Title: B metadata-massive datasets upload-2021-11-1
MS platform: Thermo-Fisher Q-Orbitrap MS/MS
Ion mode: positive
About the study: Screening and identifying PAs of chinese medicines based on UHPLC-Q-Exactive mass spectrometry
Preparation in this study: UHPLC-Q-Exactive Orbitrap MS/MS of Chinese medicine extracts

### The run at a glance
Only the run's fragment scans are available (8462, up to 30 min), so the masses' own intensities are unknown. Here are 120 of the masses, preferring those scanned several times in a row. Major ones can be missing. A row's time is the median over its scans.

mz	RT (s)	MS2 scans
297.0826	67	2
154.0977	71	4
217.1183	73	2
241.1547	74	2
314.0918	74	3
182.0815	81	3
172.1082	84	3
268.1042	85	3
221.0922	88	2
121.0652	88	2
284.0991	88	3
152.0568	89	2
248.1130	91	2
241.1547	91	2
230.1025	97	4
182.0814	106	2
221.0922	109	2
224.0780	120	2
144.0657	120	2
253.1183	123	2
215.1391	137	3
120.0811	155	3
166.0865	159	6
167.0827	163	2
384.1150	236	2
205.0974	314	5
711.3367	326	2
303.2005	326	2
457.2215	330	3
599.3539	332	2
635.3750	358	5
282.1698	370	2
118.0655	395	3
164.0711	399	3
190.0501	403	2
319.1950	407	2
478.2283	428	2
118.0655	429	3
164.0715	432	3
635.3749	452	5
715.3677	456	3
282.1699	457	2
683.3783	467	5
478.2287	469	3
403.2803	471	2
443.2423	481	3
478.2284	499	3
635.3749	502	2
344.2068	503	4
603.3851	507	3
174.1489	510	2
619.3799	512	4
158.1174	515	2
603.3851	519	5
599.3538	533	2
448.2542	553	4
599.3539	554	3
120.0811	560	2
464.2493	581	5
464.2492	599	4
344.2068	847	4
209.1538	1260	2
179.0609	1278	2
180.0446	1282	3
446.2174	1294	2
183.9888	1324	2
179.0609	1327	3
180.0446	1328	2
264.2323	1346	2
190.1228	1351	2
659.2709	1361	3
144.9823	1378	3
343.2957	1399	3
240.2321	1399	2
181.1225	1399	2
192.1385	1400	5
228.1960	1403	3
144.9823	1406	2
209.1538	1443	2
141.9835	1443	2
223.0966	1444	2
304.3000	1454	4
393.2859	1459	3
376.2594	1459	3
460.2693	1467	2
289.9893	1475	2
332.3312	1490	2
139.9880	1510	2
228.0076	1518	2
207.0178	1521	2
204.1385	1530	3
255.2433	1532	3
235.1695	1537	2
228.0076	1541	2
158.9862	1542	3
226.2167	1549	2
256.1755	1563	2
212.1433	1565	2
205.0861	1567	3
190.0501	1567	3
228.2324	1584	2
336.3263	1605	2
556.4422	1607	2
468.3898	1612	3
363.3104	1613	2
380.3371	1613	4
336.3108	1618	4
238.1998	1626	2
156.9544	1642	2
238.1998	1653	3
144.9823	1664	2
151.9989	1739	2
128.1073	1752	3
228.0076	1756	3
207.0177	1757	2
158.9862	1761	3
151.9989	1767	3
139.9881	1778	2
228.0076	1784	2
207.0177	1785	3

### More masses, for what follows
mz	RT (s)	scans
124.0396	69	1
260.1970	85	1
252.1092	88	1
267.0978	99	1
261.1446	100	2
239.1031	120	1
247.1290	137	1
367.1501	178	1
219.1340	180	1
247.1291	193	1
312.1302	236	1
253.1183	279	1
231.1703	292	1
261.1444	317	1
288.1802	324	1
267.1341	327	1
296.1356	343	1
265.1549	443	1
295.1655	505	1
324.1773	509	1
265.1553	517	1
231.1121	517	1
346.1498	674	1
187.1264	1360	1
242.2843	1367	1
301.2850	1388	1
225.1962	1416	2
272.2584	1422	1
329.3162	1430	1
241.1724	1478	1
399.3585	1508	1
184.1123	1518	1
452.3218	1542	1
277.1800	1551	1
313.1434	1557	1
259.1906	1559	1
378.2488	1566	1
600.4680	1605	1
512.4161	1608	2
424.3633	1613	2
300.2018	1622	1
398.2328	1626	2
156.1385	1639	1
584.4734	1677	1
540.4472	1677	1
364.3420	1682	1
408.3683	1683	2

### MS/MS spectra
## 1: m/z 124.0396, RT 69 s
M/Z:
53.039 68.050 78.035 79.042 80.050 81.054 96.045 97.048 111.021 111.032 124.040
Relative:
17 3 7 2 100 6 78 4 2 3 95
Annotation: C6H5NO2, seen as [M+H]+. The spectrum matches nicotinic acid, O=C(O)c1cccnc1 (MSI level 2). Could also be Isonicotinic acid (O=C(O)c1ccncc1). (Pyridines and derivatives).
Assigned peaks:
m/z 53.039 C4H5+ (C2HNO2 lost)
m/z 68.050 C4H6N+ (C2O2 lost)
m/z 78.035 C5H4N+ (CH2O2 lost)
m/z 80.050 C5H6N+ (CO2 lost)
m/z 96.045 C5H6NO+ (CO lost)
m/z 124.040 C6H6NO2+ precursor

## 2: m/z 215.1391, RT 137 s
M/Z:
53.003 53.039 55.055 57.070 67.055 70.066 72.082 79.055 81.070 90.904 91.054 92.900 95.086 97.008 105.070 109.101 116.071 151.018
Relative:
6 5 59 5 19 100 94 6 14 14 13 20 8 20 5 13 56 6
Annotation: Tentatively Valylproline, CC(C)C(N)C(=O)N1CCCC1C(=O)O or a related isomer (C10H18N2O3, [M+H]+).
Assigned peaks:
m/z 53.003 C3HO+
m/z 53.039 C4H5+
m/z 55.055 C4H7+
m/z 57.070 C4H9+
m/z 67.055 C5H7+
m/z 70.066 C4H8N+
m/z 72.082 C4H10N+
m/z 79.055 C6H7+
m/z 81.070 C6H9+
m/z 91.054 C7H7+
m/z 95.086 C7H11+
m/z 105.070 C8H9+
m/z 109.101 C8H13+
m/z 116.071 C5H10NO2+ (C5H9NO lost)

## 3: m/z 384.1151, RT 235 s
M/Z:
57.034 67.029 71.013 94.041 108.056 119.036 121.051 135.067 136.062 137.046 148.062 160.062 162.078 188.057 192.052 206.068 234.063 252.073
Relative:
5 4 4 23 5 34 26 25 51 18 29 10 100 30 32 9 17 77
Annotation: Tentative: S-N6-succinyladenosine (C14H17N5O8, [M+H]+), O=C(O)CC(Nc1ncnc2c1ncn2C1OC(CO)C(O)C1O)C(=O)O, or a close isomer.
Assigned peaks:
m/z 119.036 C5H3N4+
m/z 121.051 C5H5N4+
m/z 135.067 C6H7N4+
m/z 136.062 C5H6N5+
m/z 148.062 C6H6N5+
m/z 162.078 C7H8N5+
m/z 206.068 C8H8N5O2+
m/z 234.063 C9H8N5O3+

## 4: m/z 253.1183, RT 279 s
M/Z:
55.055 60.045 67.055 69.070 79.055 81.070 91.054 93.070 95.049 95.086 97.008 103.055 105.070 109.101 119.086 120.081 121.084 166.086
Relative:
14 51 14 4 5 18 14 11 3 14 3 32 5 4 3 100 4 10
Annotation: Likely Ser-phe, NC(CO)C(=O)NC(Cc1ccccc1)C(=O)O or a close isomer (C12H16N2O4, [M+H]+). Class: Carboxylic acids and derivatives.
Assigned peaks:
m/z 55.055 C4H7+
m/z 60.045 C2H6NO+
m/z 67.055 C5H7+
m/z 69.070 C5H9+
m/z 79.055 C6H7+
m/z 81.070 C6H9+
m/z 91.054 C7H7+
m/z 93.070 C7H9+
m/z 95.086 C7H11+
m/z 103.055 C8H7+
m/z 105.070 C8H9+
m/z 109.101 C8H13+
m/z 120.081 C8H10N+
m/z 166.086 C9H12NO2+ (C3H5NO2 lost)

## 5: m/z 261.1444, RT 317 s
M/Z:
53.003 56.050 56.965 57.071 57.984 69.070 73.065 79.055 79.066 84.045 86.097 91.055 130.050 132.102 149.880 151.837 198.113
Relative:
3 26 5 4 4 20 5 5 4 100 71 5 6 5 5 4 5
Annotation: Tentatively 2-[[(4S)-4-amino-4-carboxybutanoyl]amino]hexanoic acid, CCCCC(NC(=O)CCC(N)C(=O)O)C(=O)O or a related isomer (C11H20N2O5, [M+H]+). Class: Carboxylic acids and derivatives.
Assigned peaks:
m/z 56.050 C3H6N+
m/z 69.070 C5H9+
m/z 73.065 C4H9O+
m/z 79.055 C6H7+
m/z 84.045 C4H6NO+
m/z 86.097 C5H12N+
m/z 91.055 C7H7+
m/z 130.050 C5H8NO3+
m/z 132.102 C6H14NO2+
m/z 198.113 C10H16NO3+ (CH5NO2 lost)

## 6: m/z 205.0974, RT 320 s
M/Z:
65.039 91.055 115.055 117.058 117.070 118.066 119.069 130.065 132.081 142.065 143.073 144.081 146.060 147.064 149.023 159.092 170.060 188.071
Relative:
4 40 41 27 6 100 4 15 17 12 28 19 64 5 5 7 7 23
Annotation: [M+H]+ of Tryptophan (C11H12N2O2); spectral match. NC(Cc1c[nH]c2ccccc12)C(=O)O.
Assigned peaks:
m/z 91.055 C7H7+
m/z 115.055 C9H7+ (C2H6N2O2 lost)
m/z 117.058 C8H7N+•
m/z 117.070 C9H9+ (C2H4N2O2 lost)
m/z 118.066 C8H8N+ (C3H5NO2 lost)
m/z 130.065 C9H8N+ indolylmethyl (quinolinium)
m/z 132.081 C9H10N+ (C2H3NO2 lost)
m/z 142.065 C10H8N+ (CH5NO2 lost)
m/z 143.073 C10H9N+•
m/z 144.081 C10H10N+ (CH3NO2 lost)
m/z 146.060 C9H8NO+ (C2H5NO lost)
m/z 159.092 C10H11N2+ tryptophan immonium
m/z 170.060 C11H8NO+ (H2O + NH3 lost)
m/z 188.071 C11H10NO2+ (NH3 lost)

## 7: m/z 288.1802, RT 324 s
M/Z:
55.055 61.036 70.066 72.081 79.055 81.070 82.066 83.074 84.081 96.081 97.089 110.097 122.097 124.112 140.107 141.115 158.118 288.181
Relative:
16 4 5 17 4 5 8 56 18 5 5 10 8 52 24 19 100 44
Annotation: (4-oxido-2,3,5,6,7,8-hexahydro-1H-pyrrolizin-4-ium-1-yl)methyl 2,3-dihydroxy-3-methylpentanoate, C14H25NO5, [M+H]+, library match (level 2). SMILES CCC(C)(O)C(O)C(=O)OCC1CC[N+]2([O-])CCCC12.
Assigned peaks:
m/z 55.055 C4H7+
m/z 70.066 C4H8N+ pyrrolinium (proline/pyrrolidine immonium)
m/z 82.066 C5H8N+
m/z 84.081 C5H10N+
m/z 96.081 C6H10N+
m/z 110.097 C7H12N+
m/z 122.097 C8H12N+
m/z 124.112 C8H14N+
m/z 140.107 C8H14NO+
m/z 158.118 C8H16NO2+
m/z 288.181 C14H26NO5+ precursor

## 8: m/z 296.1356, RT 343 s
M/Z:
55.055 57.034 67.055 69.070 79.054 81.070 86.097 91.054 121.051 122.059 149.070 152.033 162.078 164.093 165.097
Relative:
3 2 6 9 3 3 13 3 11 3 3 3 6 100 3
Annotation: Level 3: C12H17N5O4 | [M+H]+ | N6,N6-Dimethyladenosine or isomer | CN(C)c1ncnc2c1ncn2C1OC(CO)C(O)C1O. (Purine nucleosides).
Assigned peaks:
m/z 121.051 C5H5N4+
m/z 162.078 C7H8N5+
m/z 164.093 C7H10N5+

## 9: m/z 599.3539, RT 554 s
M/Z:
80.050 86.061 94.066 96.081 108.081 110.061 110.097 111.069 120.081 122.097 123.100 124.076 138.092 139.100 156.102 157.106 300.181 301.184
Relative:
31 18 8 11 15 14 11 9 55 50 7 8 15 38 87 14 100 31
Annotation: Tentatively Rinderine, CC(C)C(O)(C(=O)OCC1=CCN2CCC(O)C12)C(C)O or a related isomer (C15H25NO5, [2M+H]+). Another ion of the same compound would help confirm this.
Assigned peaks:
m/z 80.050 C5H6N+
m/z 86.061 C4H8NO+
m/z 94.066 C6H8N+
m/z 96.081 C6H10N+
m/z 108.081 C7H10N+
m/z 110.061 C6H8NO+
m/z 110.097 C7H12N+
m/z 120.081 C8H10N+
m/z 122.097 C8H12N+
m/z 124.076 C7H10NO+
m/z 138.092 C8H12NO+
m/z 156.102 C8H14NO2+
m/z 300.181 C15H26NO5+

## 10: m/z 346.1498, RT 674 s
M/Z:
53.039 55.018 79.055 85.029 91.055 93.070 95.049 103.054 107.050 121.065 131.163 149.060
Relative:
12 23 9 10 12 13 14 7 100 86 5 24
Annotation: Tentatively Dihydromelilotoside, O=C(O)CCc1ccccc1OC1OC(CO)C(O)C(O)C1O or a related isomer (C15H20O8, [M+NH4]+).
Assigned peaks:
m/z 53.039 C4H5+
m/z 55.018 C3H3O+
m/z 79.055 C6H7+
m/z 85.029 C4H5O2+
m/z 91.055 C7H7+
m/z 93.070 C7H9+
m/z 95.049 C6H7O+
m/z 103.054 C8H7+
m/z 107.050 C7H7O+
m/z 121.065 C8H9O+
m/z 149.060 C9H9O2+
Possible structures for C15H20O8 [M+NH4]+ (probability):
0.23 Dihydromelilotoside, O=C(O)CCc1ccccc1OC1OC(CO)C(O)C(O)C1O
0.09 dihydrocinnacasside, O=C(CCc1ccccc1O)OC1OC(CO)C(O)C(O)C1O
0.68 other

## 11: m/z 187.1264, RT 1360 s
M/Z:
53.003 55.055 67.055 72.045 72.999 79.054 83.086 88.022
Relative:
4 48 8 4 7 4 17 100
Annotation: Likely 3-cyclohexyl-1,1-dimethylthiourea, CN(C)C(=S)NC1CCCCC1 (C9H18N2S, [M+H]+).
Assigned peaks:
m/z 55.055 C4H7+
m/z 67.055 C5H7+
m/z 83.086 C6H11+
m/z 88.022 C3H6NS+ (C6H13N lost)
Possible structures for C9H18N2S [M+H]+ (probability):
0.75 3-cyclohexyl-1,1-dimethylthiourea, CN(C)C(=S)NC1CCCCC1
0.25 other

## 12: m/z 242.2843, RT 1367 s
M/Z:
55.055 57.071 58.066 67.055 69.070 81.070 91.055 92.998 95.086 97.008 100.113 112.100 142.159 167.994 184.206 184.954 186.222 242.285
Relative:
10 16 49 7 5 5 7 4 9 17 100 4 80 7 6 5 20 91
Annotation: [M]+ of C16H36N; best candidate, uncertain: Tetrabutylammonium, CCCC[N+](CCCC)(CCCC)CCCC.
Assigned peaks:
m/z 55.055 C4H7+
m/z 57.071 C4H9+
m/z 58.066 C3H8N+
m/z 69.070 C5H9+
m/z 100.113 C6H14N+
m/z 142.159 C9H20N+
m/z 184.206 C12H26N+ (C4H10 lost)
m/z 186.222 C12H28N+ (C4H8 lost)
m/z 242.285 C16H36N+ precursor
Possible structures for C16H36N [M]+ (probability):
0.56 Tetrabutylammonium, CCCC[N+](CCCC)(CCCC)CCCC
0.44 other

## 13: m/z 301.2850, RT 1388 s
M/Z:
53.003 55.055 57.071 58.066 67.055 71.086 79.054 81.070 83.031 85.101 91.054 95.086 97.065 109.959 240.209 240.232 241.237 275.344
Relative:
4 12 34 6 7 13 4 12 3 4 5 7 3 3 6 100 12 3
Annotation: Likely lauramidopropyl dimethylamine oxide, CCCCCCCCCCCC(=O)NCCC[N+](C)(C)[O-] or a close isomer (C17H36N2O2, [M+H]+).
Assigned peaks:
m/z 53.003 C3HO+
m/z 55.055 C4H7+
m/z 57.071 C4H9+
m/z 58.066 C3H8N+
m/z 67.055 C5H7+
m/z 71.086 C5H11+
m/z 81.070 C6H9+
m/z 85.101 C6H13+
m/z 91.054 C7H7+
m/z 95.086 C7H11+
m/z 240.232 C15H30NO+ (C2H7NO lost)

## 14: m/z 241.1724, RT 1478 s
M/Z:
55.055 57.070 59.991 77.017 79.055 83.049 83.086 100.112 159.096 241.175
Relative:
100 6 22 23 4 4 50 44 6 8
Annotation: N,N'-Dicyclohexylthiourea, S=C(NC1CCCCC1)NC1CCCCC1; C13H24N2S, [M+H]+. No standard was run. Class: Thioureas.
Assigned peaks:
m/z 55.055 C4H7+
m/z 57.070 C4H9+
m/z 59.991 CH2NS+
m/z 79.055 C6H7+
m/z 83.086 C6H11+
m/z 100.112 C6H14N+
m/z 159.096 C7H15N2S+ (C6H10 lost)
m/z 241.175 C13H25N2S+ precursor
Possible structures for C13H24N2S [M+H]+ (probability):
0.90 N,N'-Dicyclohexylthiourea, S=C(NC1CCCCC1)NC1CCCCC1
0.10 other

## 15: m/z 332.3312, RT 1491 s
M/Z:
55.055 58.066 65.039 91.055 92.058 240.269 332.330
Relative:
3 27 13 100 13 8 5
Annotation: Benzyl-dimethyl-tetradecylammonium, CCCCCCCCCCCCCC[N+](C)(C)Cc1ccccc1 or a close isomer (C23H42N, [M]+). Class: Benzene and substituted derivatives.
Assigned peaks:
m/z 58.066 C3H8N+
m/z 65.039 C5H5+
m/z 91.055 C7H7+
m/z 240.269 C16H34N+ (C7H8 lost)
m/z 332.330 C23H42N+ precursor

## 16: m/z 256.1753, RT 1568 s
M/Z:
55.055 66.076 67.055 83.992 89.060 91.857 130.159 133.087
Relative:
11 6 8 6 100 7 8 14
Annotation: [M+NH4]+ of C10H22O6; best candidate, uncertain: pentaethylene glycol, OCCOCCOCCOCCOCCO.
Assigned peaks:
m/z 55.055 C4H7+
m/z 67.055 C5H7+
m/z 89.060 C4H9O2+
m/z 133.087 C6H13O3+

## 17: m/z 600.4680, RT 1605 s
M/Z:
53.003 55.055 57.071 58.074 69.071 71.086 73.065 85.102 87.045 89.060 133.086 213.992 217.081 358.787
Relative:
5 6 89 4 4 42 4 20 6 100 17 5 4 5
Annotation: Likely Polidocanol, CCCCCCCCCCCCOCCOCCOCCOCCOCCOCCOCCOCCOCCO or a close isomer (C30H62O10, [M+NH4]+). Class: Organooxygen compounds.
Assigned peaks:
m/z 53.003 C3HO+
m/z 55.055 C4H7+
m/z 57.071 C4H9+
m/z 71.086 C5H11+
m/z 85.102 C6H13+
m/z 87.045 C4H7O2+
m/z 89.060 C4H9O2+
m/z 133.086 C6H13O3+

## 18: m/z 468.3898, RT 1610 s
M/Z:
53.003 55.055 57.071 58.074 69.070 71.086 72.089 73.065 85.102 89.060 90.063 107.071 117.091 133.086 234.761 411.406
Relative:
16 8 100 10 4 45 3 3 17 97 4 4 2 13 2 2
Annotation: Tentatively Hexaethylene glycol monododecyl ether, CCCCCCCCCCCCOCCOCCOCCOCCOCCOCCO or a related isomer (C24H50O7, [M+NH4]+). Class: Organooxygen compounds.
Assigned peaks:
m/z 53.003 C3HO+
m/z 55.055 C4H7+
m/z 57.071 C4H9+
m/z 71.086 C5H11+
m/z 85.102 C6H13+

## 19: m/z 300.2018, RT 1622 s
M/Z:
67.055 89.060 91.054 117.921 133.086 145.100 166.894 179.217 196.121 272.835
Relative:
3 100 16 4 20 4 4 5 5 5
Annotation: [M+NH4]+ of C12H26O7; best candidate, uncertain: Hexaethylene glycol, OCCOCCOCCOCCOCCOCCO.
Assigned peaks:
m/z 89.060 C4H9O2+
m/z 91.054 C7H7+
m/z 133.086 C6H13O3+
Possible structures for C12H26O7 [M+NH4]+ (probability):
0.61 Hexaethylene glycol, OCCOCCOCCOCCOCCOCCO
0.39 other

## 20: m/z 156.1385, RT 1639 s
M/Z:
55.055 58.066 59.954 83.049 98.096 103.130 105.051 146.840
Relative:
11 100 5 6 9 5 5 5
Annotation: Likely Triacetonamine, CC1(C)CC(=O)CC(C)(C)N1 (C9H17NO, [M+H]+).
Assigned peaks:
m/z 55.055 C4H7+
m/z 58.066 C3H8N+ (C6H10O lost)
m/z 83.049 C5H7O+ (C4H11N lost)
m/z 98.096 C6H12N+ (C3H6O lost)
Possible structures for C9H17NO [M+H]+ (probability):
0.83 Triacetonamine, CC1(C)CC(=O)CC(C)(C)N1
0.17 other

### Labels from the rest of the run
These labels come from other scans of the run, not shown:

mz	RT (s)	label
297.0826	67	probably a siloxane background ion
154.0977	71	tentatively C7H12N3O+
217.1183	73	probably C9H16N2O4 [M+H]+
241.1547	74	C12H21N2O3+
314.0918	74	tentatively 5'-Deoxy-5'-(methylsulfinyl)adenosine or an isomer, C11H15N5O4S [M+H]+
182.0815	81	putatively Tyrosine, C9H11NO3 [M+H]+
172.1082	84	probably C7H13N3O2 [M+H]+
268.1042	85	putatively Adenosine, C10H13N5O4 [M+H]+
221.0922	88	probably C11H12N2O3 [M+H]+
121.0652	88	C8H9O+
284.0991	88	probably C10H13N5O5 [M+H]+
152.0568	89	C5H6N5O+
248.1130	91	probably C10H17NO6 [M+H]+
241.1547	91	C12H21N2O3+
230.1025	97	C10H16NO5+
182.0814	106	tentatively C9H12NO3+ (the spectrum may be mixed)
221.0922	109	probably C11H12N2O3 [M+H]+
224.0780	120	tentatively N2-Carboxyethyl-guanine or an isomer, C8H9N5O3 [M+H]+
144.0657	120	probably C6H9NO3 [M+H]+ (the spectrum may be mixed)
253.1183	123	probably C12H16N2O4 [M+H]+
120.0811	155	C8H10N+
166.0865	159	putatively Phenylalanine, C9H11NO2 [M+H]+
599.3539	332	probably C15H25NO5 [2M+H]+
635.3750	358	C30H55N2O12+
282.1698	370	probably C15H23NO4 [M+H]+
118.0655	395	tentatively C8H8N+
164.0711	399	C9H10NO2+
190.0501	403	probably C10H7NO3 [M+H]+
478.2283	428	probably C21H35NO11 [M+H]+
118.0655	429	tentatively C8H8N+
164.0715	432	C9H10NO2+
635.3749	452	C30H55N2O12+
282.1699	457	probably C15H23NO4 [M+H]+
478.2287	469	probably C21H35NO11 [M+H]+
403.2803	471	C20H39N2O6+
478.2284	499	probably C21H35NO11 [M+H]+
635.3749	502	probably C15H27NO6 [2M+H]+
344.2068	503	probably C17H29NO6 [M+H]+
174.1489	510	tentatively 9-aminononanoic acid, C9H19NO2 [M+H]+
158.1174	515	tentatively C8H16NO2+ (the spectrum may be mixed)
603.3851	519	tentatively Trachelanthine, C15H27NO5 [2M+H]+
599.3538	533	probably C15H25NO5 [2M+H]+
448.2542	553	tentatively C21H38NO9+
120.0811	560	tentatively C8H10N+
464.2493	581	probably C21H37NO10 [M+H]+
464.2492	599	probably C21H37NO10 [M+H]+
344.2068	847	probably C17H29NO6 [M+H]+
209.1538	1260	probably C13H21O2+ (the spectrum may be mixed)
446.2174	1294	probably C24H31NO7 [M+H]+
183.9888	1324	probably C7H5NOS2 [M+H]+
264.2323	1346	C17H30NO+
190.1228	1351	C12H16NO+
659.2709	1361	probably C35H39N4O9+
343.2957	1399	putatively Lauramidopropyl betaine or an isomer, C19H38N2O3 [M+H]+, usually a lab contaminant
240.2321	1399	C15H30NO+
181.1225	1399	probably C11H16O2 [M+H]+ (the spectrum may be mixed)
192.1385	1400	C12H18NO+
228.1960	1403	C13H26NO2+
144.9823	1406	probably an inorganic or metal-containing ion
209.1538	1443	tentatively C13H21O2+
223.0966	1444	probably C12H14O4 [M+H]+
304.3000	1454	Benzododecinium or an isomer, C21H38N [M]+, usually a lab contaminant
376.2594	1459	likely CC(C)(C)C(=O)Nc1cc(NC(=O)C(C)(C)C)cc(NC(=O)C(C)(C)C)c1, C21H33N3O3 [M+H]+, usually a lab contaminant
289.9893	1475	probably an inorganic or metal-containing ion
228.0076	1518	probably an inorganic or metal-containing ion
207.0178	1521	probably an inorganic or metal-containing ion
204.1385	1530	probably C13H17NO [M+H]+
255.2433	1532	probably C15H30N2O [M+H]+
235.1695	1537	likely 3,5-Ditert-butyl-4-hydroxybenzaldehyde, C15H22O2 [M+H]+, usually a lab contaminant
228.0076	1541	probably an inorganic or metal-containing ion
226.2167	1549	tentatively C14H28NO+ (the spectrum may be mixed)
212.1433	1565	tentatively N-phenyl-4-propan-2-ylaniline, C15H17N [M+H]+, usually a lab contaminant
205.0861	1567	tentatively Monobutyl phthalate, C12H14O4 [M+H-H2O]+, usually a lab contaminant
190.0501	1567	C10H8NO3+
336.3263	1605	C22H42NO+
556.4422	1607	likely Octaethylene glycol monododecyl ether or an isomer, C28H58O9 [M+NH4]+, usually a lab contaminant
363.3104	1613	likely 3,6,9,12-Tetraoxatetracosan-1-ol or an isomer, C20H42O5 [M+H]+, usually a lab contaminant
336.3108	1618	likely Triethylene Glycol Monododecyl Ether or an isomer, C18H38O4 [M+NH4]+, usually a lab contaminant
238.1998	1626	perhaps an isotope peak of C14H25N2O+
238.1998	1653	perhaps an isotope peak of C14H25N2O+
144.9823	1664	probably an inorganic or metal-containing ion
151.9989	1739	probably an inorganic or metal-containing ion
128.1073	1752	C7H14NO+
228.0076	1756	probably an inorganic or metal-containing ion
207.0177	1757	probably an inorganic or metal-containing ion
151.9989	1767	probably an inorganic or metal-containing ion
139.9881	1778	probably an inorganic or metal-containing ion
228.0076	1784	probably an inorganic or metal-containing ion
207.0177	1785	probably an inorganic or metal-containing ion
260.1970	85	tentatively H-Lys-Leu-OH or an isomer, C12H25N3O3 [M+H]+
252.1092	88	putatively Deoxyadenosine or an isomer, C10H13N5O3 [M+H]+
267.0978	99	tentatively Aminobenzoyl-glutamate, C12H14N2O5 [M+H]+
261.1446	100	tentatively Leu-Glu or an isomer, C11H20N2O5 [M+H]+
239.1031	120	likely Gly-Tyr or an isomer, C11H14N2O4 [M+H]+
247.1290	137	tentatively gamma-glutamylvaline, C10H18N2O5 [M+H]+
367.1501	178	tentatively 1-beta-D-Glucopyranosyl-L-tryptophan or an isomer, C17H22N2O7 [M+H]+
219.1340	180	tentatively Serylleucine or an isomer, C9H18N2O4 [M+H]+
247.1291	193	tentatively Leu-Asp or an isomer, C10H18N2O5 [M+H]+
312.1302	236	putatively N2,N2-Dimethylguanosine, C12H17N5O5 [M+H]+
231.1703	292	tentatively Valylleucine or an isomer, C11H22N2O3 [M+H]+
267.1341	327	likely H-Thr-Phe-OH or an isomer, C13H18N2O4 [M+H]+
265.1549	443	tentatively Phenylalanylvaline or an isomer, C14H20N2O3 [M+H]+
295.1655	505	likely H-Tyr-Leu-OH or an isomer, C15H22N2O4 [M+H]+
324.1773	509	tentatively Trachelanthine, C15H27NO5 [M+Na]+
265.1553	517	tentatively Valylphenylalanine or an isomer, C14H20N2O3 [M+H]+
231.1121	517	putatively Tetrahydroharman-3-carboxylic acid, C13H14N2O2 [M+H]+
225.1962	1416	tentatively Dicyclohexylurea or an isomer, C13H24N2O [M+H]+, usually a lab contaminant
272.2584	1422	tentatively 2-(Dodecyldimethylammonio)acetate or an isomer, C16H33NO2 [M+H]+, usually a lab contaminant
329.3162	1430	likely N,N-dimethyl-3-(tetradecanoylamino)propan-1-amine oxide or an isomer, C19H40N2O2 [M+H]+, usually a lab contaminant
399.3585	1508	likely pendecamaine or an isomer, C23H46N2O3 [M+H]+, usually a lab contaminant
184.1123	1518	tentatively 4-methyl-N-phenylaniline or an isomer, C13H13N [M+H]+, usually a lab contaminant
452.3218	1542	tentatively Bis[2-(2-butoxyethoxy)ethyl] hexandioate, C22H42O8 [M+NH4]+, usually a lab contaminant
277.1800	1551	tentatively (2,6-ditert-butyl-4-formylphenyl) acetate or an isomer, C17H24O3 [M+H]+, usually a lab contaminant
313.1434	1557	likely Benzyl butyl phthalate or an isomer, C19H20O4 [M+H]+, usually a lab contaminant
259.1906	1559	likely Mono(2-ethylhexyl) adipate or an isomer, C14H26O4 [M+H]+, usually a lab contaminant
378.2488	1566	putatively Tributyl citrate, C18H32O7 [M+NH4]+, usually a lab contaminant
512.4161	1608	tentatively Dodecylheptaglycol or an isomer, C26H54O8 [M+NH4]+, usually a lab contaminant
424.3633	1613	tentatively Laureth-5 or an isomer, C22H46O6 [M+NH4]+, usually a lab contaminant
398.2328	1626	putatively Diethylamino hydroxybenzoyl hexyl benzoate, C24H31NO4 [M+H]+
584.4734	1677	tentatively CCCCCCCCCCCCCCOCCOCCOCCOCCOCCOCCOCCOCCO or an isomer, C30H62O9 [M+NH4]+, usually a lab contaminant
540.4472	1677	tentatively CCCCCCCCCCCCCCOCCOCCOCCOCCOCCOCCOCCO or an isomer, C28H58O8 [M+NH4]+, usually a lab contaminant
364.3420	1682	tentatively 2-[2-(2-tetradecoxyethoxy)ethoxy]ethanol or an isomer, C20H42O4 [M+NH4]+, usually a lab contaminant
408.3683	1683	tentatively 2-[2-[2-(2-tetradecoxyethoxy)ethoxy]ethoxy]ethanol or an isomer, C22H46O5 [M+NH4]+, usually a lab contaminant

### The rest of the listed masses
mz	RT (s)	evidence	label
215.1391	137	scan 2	tentatively Valylproline or an isomer, C10H18N2O3 [M+H]+
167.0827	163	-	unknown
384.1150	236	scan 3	tentatively S-N6-succinyladenosine or an isomer, C14H17N5O8 [M+H]+
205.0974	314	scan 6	putatively Tryptophan, C11H12N2O2 [M+H]+
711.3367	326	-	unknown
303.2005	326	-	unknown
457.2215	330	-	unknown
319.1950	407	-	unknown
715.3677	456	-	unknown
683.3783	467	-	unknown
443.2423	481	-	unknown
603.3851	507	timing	probably [2M+H]+ of the molecule that gives 324.1773 (tentatively Trachelanthine)
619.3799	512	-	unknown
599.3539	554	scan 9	tentatively Rinderine or an isomer, C15H25NO5 [2M+H]+
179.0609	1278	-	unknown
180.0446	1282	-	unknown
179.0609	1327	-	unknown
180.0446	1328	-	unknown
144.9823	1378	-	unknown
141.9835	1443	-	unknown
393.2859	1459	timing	probably [M+NH4]+ of the molecule that gives 376.2594 (C21H33N3O3), usually a lab contaminant
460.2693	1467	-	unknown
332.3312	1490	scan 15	Benzyl-dimethyl-tetradecylammonium or an isomer, C23H42N [M]+, usually a lab contaminant
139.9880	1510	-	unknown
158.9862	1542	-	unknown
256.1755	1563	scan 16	tentatively pentaethylene glycol, C10H22O6 [M+NH4]+, usually a lab contaminant
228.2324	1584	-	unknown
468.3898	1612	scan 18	tentatively Hexaethylene glycol monododecyl ether or an isomer, C24H50O7 [M+NH4]+, usually a lab contaminant
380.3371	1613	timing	probably [M+NH4]+ of the molecule that gives 363.3104 (likely 3,6,9,12-Tetraoxatetracosan-1-ol or an isomer), usually a lab contaminant
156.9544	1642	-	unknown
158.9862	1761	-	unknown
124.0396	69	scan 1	putatively nicotinic acid or an isomer, C6H5NO2 [M+H]+
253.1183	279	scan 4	likely Ser-phe or an isomer, C12H16N2O4 [M+H]+
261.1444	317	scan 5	tentatively 2-[[(4S)-4-amino-4-carboxybutanoyl]amino]hexanoic acid or an isomer, C11H20N2O5 [M+H]+
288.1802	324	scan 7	putatively (4-oxido-2,3,5,6,7,8-hexahydro-1H-pyrrolizin-4-ium-1-yl)methyl 2,3-dihydroxy-3-methylpentanoate, C14H25NO5 [M+H]+
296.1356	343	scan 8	tentatively N6,N6-Dimethyladenosine or an isomer, C12H17N5O4 [M+H]+
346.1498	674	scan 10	tentatively Dihydromelilotoside or an isomer, C15H20O8 [M+NH4]+
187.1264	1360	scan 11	likely 3-cyclohexyl-1,1-dimethylthiourea, C9H18N2S [M+H]+
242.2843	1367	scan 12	tentatively Tetrabutylammonium, C16H36N [M]+, usually a lab contaminant
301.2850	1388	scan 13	likely lauramidopropyl dimethylamine oxide or an isomer, C17H36N2O2 [M+H]+, usually a lab contaminant
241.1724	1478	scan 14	N,N'-Dicyclohexylthiourea, C13H24N2S [M+H]+, usually a lab contaminant
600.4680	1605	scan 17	likely Polidocanol or an isomer, C30H62O10 [M+NH4]+, usually a lab contaminant
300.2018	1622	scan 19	tentatively Hexaethylene glycol, C12H26O7 [M+NH4]+, usually a lab contaminant
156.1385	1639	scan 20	likely Triacetonamine, C9H17NO [M+H]+, usually a lab contaminant

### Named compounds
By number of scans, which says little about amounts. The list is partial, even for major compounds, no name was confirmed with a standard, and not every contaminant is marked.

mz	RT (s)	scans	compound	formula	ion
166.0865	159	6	putatively Phenylalanine	C9H11NO2	[M+H]+
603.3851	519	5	tentatively Trachelanthine	C15H27NO5	[2M+H]+
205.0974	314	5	putatively Tryptophan	C11H12N2O2	[M+H]+
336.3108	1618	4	likely Triethylene Glycol Monododecyl Ether or an isomer, usually a lab contaminant	C18H38O4	[M+NH4]+
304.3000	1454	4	Benzododecinium or an isomer, usually a lab contaminant	C21H38N	[M]+
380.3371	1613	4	likely 3,6,9,12-Tetraoxatetracosan-1-ol or an isomer, usually a lab contaminant	C20H42O5	probably [M+NH4]+
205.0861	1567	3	tentatively Monobutyl phthalate, usually a lab contaminant	C12H14O4	[M+H-H2O]+
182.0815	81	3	putatively Tyrosine	C9H11NO3	[M+H]+
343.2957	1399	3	putatively Lauramidopropyl betaine or an isomer, usually a lab contaminant	C19H38N2O3	[M+H]+
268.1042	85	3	putatively Adenosine	C10H13N5O4	[M+H]+
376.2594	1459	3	likely CC(C)(C)C(=O)Nc1cc(NC(=O)C(C)(C)C)cc(NC(=O)C(C)(C)C)c1, usually a lab contaminant	C21H33N3O3	[M+H]+
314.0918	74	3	tentatively 5'-Deoxy-5'-(methylsulfinyl)adenosine or an isomer	C11H15N5O4S	[M+H]+
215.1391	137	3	tentatively Valylproline or an isomer	C10H18N2O3	[M+H]+
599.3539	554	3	tentatively Rinderine or an isomer	C15H25NO5	[2M+H]+
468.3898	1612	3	tentatively Hexaethylene glycol monododecyl ether or an isomer, usually a lab contaminant	C24H50O7	[M+NH4]+
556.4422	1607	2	likely Octaethylene glycol monododecyl ether or an isomer, usually a lab contaminant	C28H58O9	[M+NH4]+
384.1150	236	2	tentatively S-N6-succinyladenosine or an isomer	C14H17N5O8	[M+H]+
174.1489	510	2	tentatively 9-aminononanoic acid	C9H19NO2	[M+H]+
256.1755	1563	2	tentatively pentaethylene glycol, usually a lab contaminant	C10H22O6	[M+NH4]+
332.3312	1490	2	Benzyl-dimethyl-tetradecylammonium or an isomer, usually a lab contaminant	C23H42N	[M]+
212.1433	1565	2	tentatively N-phenyl-4-propan-2-ylaniline, usually a lab contaminant	C15H17N	[M+H]+
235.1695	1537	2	likely 3,5-Ditert-butyl-4-hydroxybenzaldehyde, usually a lab contaminant	C15H22O2	[M+H]+
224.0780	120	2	tentatively N2-Carboxyethyl-guanine or an isomer	C8H9N5O3	[M+H]+
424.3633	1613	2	tentatively Laureth-5 or an isomer, usually a lab contaminant	C22H46O6	[M+NH4]+
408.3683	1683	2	tentatively 2-[2-[2-(2-tetradecoxyethoxy)ethoxy]ethoxy]ethanol or an isomer, usually a lab contaminant	C22H46O5	[M+NH4]+
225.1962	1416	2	tentatively Dicyclohexylurea or an isomer, usually a lab contaminant	C13H24N2O	[M+H]+
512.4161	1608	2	tentatively Dodecylheptaglycol or an isomer, usually a lab contaminant	C26H54O8	[M+NH4]+
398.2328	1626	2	putatively Diethylamino hydroxybenzoyl hexyl benzoate	C24H31NO4	[M+H]+
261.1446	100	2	tentatively Leu-Glu or an isomer	C11H20N2O5	[M+H]+
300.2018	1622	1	tentatively Hexaethylene glycol, usually a lab contaminant	C12H26O7	[M+NH4]+
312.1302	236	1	putatively N2,N2-Dimethylguanosine	C12H17N5O5	[M+H]+
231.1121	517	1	putatively Tetrahydroharman-3-carboxylic acid	C13H14N2O2	[M+H]+
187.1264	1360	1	likely 3-cyclohexyl-1,1-dimethylthiourea	C9H18N2S	[M+H]+
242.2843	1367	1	tentatively Tetrabutylammonium, usually a lab contaminant	C16H36N	[M]+
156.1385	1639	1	likely Triacetonamine, usually a lab contaminant	C9H17NO	[M+H]+
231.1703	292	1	tentatively Valylleucine or an isomer	C11H22N2O3	[M+H]+
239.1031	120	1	likely Gly-Tyr or an isomer	C11H14N2O4	[M+H]+
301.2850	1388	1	likely lauramidopropyl dimethylamine oxide or an isomer, usually a lab contaminant	C17H36N2O2	[M+H]+
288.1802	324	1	putatively (4-oxido-2,3,5,6,7,8-hexahydro-1H-pyrrolizin-4-ium-1-yl)methyl 2,3-dihydroxy-3-methylpentanoate	C14H25NO5	[M+H]+
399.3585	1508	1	likely pendecamaine or an isomer, usually a lab contaminant	C23H46N2O3	[M+H]+
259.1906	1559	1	likely Mono(2-ethylhexyl) adipate or an isomer, usually a lab contaminant	C14H26O4	[M+H]+
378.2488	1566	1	putatively Tributyl citrate, usually a lab contaminant	C18H32O7	[M+NH4]+
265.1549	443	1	tentatively Phenylalanylvaline or an isomer	C14H20N2O3	[M+H]+
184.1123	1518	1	tentatively 4-methyl-N-phenylaniline or an isomer, usually a lab contaminant	C13H13N	[M+H]+
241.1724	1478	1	N,N'-Dicyclohexylthiourea, usually a lab contaminant	C13H24N2S	[M+H]+
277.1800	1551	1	tentatively (2,6-ditert-butyl-4-formylphenyl) acetate or an isomer, usually a lab contaminant	C17H24O3	[M+H]+
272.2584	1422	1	tentatively 2-(Dodecyldimethylammonio)acetate or an isomer, usually a lab contaminant	C16H33NO2	[M+H]+
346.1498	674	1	tentatively Dihydromelilotoside or an isomer	C15H20O8	[M+NH4]+
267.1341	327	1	likely H-Thr-Phe-OH or an isomer	C13H18N2O4	[M+H]+
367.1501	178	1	tentatively 1-beta-D-Glucopyranosyl-L-tryptophan or an isomer	C17H22N2O7	[M+H]+
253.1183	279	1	likely Ser-phe or an isomer	C12H16N2O4	[M+H]+
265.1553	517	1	tentatively Valylphenylalanine or an isomer	C14H20N2O3	[M+H]+
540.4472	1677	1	tentatively CCCCCCCCCCCCCCOCCOCCOCCOCCOCCOCCOCCO or an isomer, usually a lab contaminant	C28H58O8	[M+NH4]+
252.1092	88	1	putatively Deoxyadenosine or an isomer	C10H13N5O3	[M+H]+
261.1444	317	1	tentatively 2-[[(4S)-4-amino-4-carboxybutanoyl]amino]hexanoic acid or an isomer	C11H20N2O5	[M+H]+
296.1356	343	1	tentatively N6,N6-Dimethyladenosine or an isomer	C12H17N5O4	[M+H]+
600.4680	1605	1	likely Polidocanol or an isomer, usually a lab contaminant	C30H62O10	[M+NH4]+
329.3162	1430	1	likely N,N-dimethyl-3-(tetradecanoylamino)propan-1-amine oxide or an isomer, usually a lab contaminant	C19H40N2O2	[M+H]+
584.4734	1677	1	tentatively CCCCCCCCCCCCCCOCCOCCOCCOCCOCCOCCOCCOCCO or an isomer, usually a lab contaminant	C30H62O9	[M+NH4]+
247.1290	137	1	tentatively gamma-glutamylvaline	C10H18N2O5	[M+H]+
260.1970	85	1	tentatively H-Lys-Leu-OH or an isomer	C12H25N3O3	[M+H]+
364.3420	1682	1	tentatively 2-[2-(2-tetradecoxyethoxy)ethoxy]ethanol or an isomer, usually a lab contaminant	C20H42O4	[M+NH4]+
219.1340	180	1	tentatively Serylleucine or an isomer	C9H18N2O4	[M+H]+
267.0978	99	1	tentatively Aminobenzoyl-glutamate	C12H14N2O5	[M+H]+
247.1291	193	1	tentatively Leu-Asp or an isomer	C10H18N2O5	[M+H]+
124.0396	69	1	putatively nicotinic acid or an isomer	C6H5NO2	[M+H]+
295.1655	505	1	likely H-Tyr-Leu-OH or an isomer	C15H22N2O4	[M+H]+
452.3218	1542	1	tentatively Bis[2-(2-butoxyethoxy)ethyl] hexandioate, usually a lab contaminant	C22H42O8	[M+NH4]+
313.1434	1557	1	likely Benzyl butyl phthalate or an isomer, usually a lab contaminant	C19H20O4	[M+H]+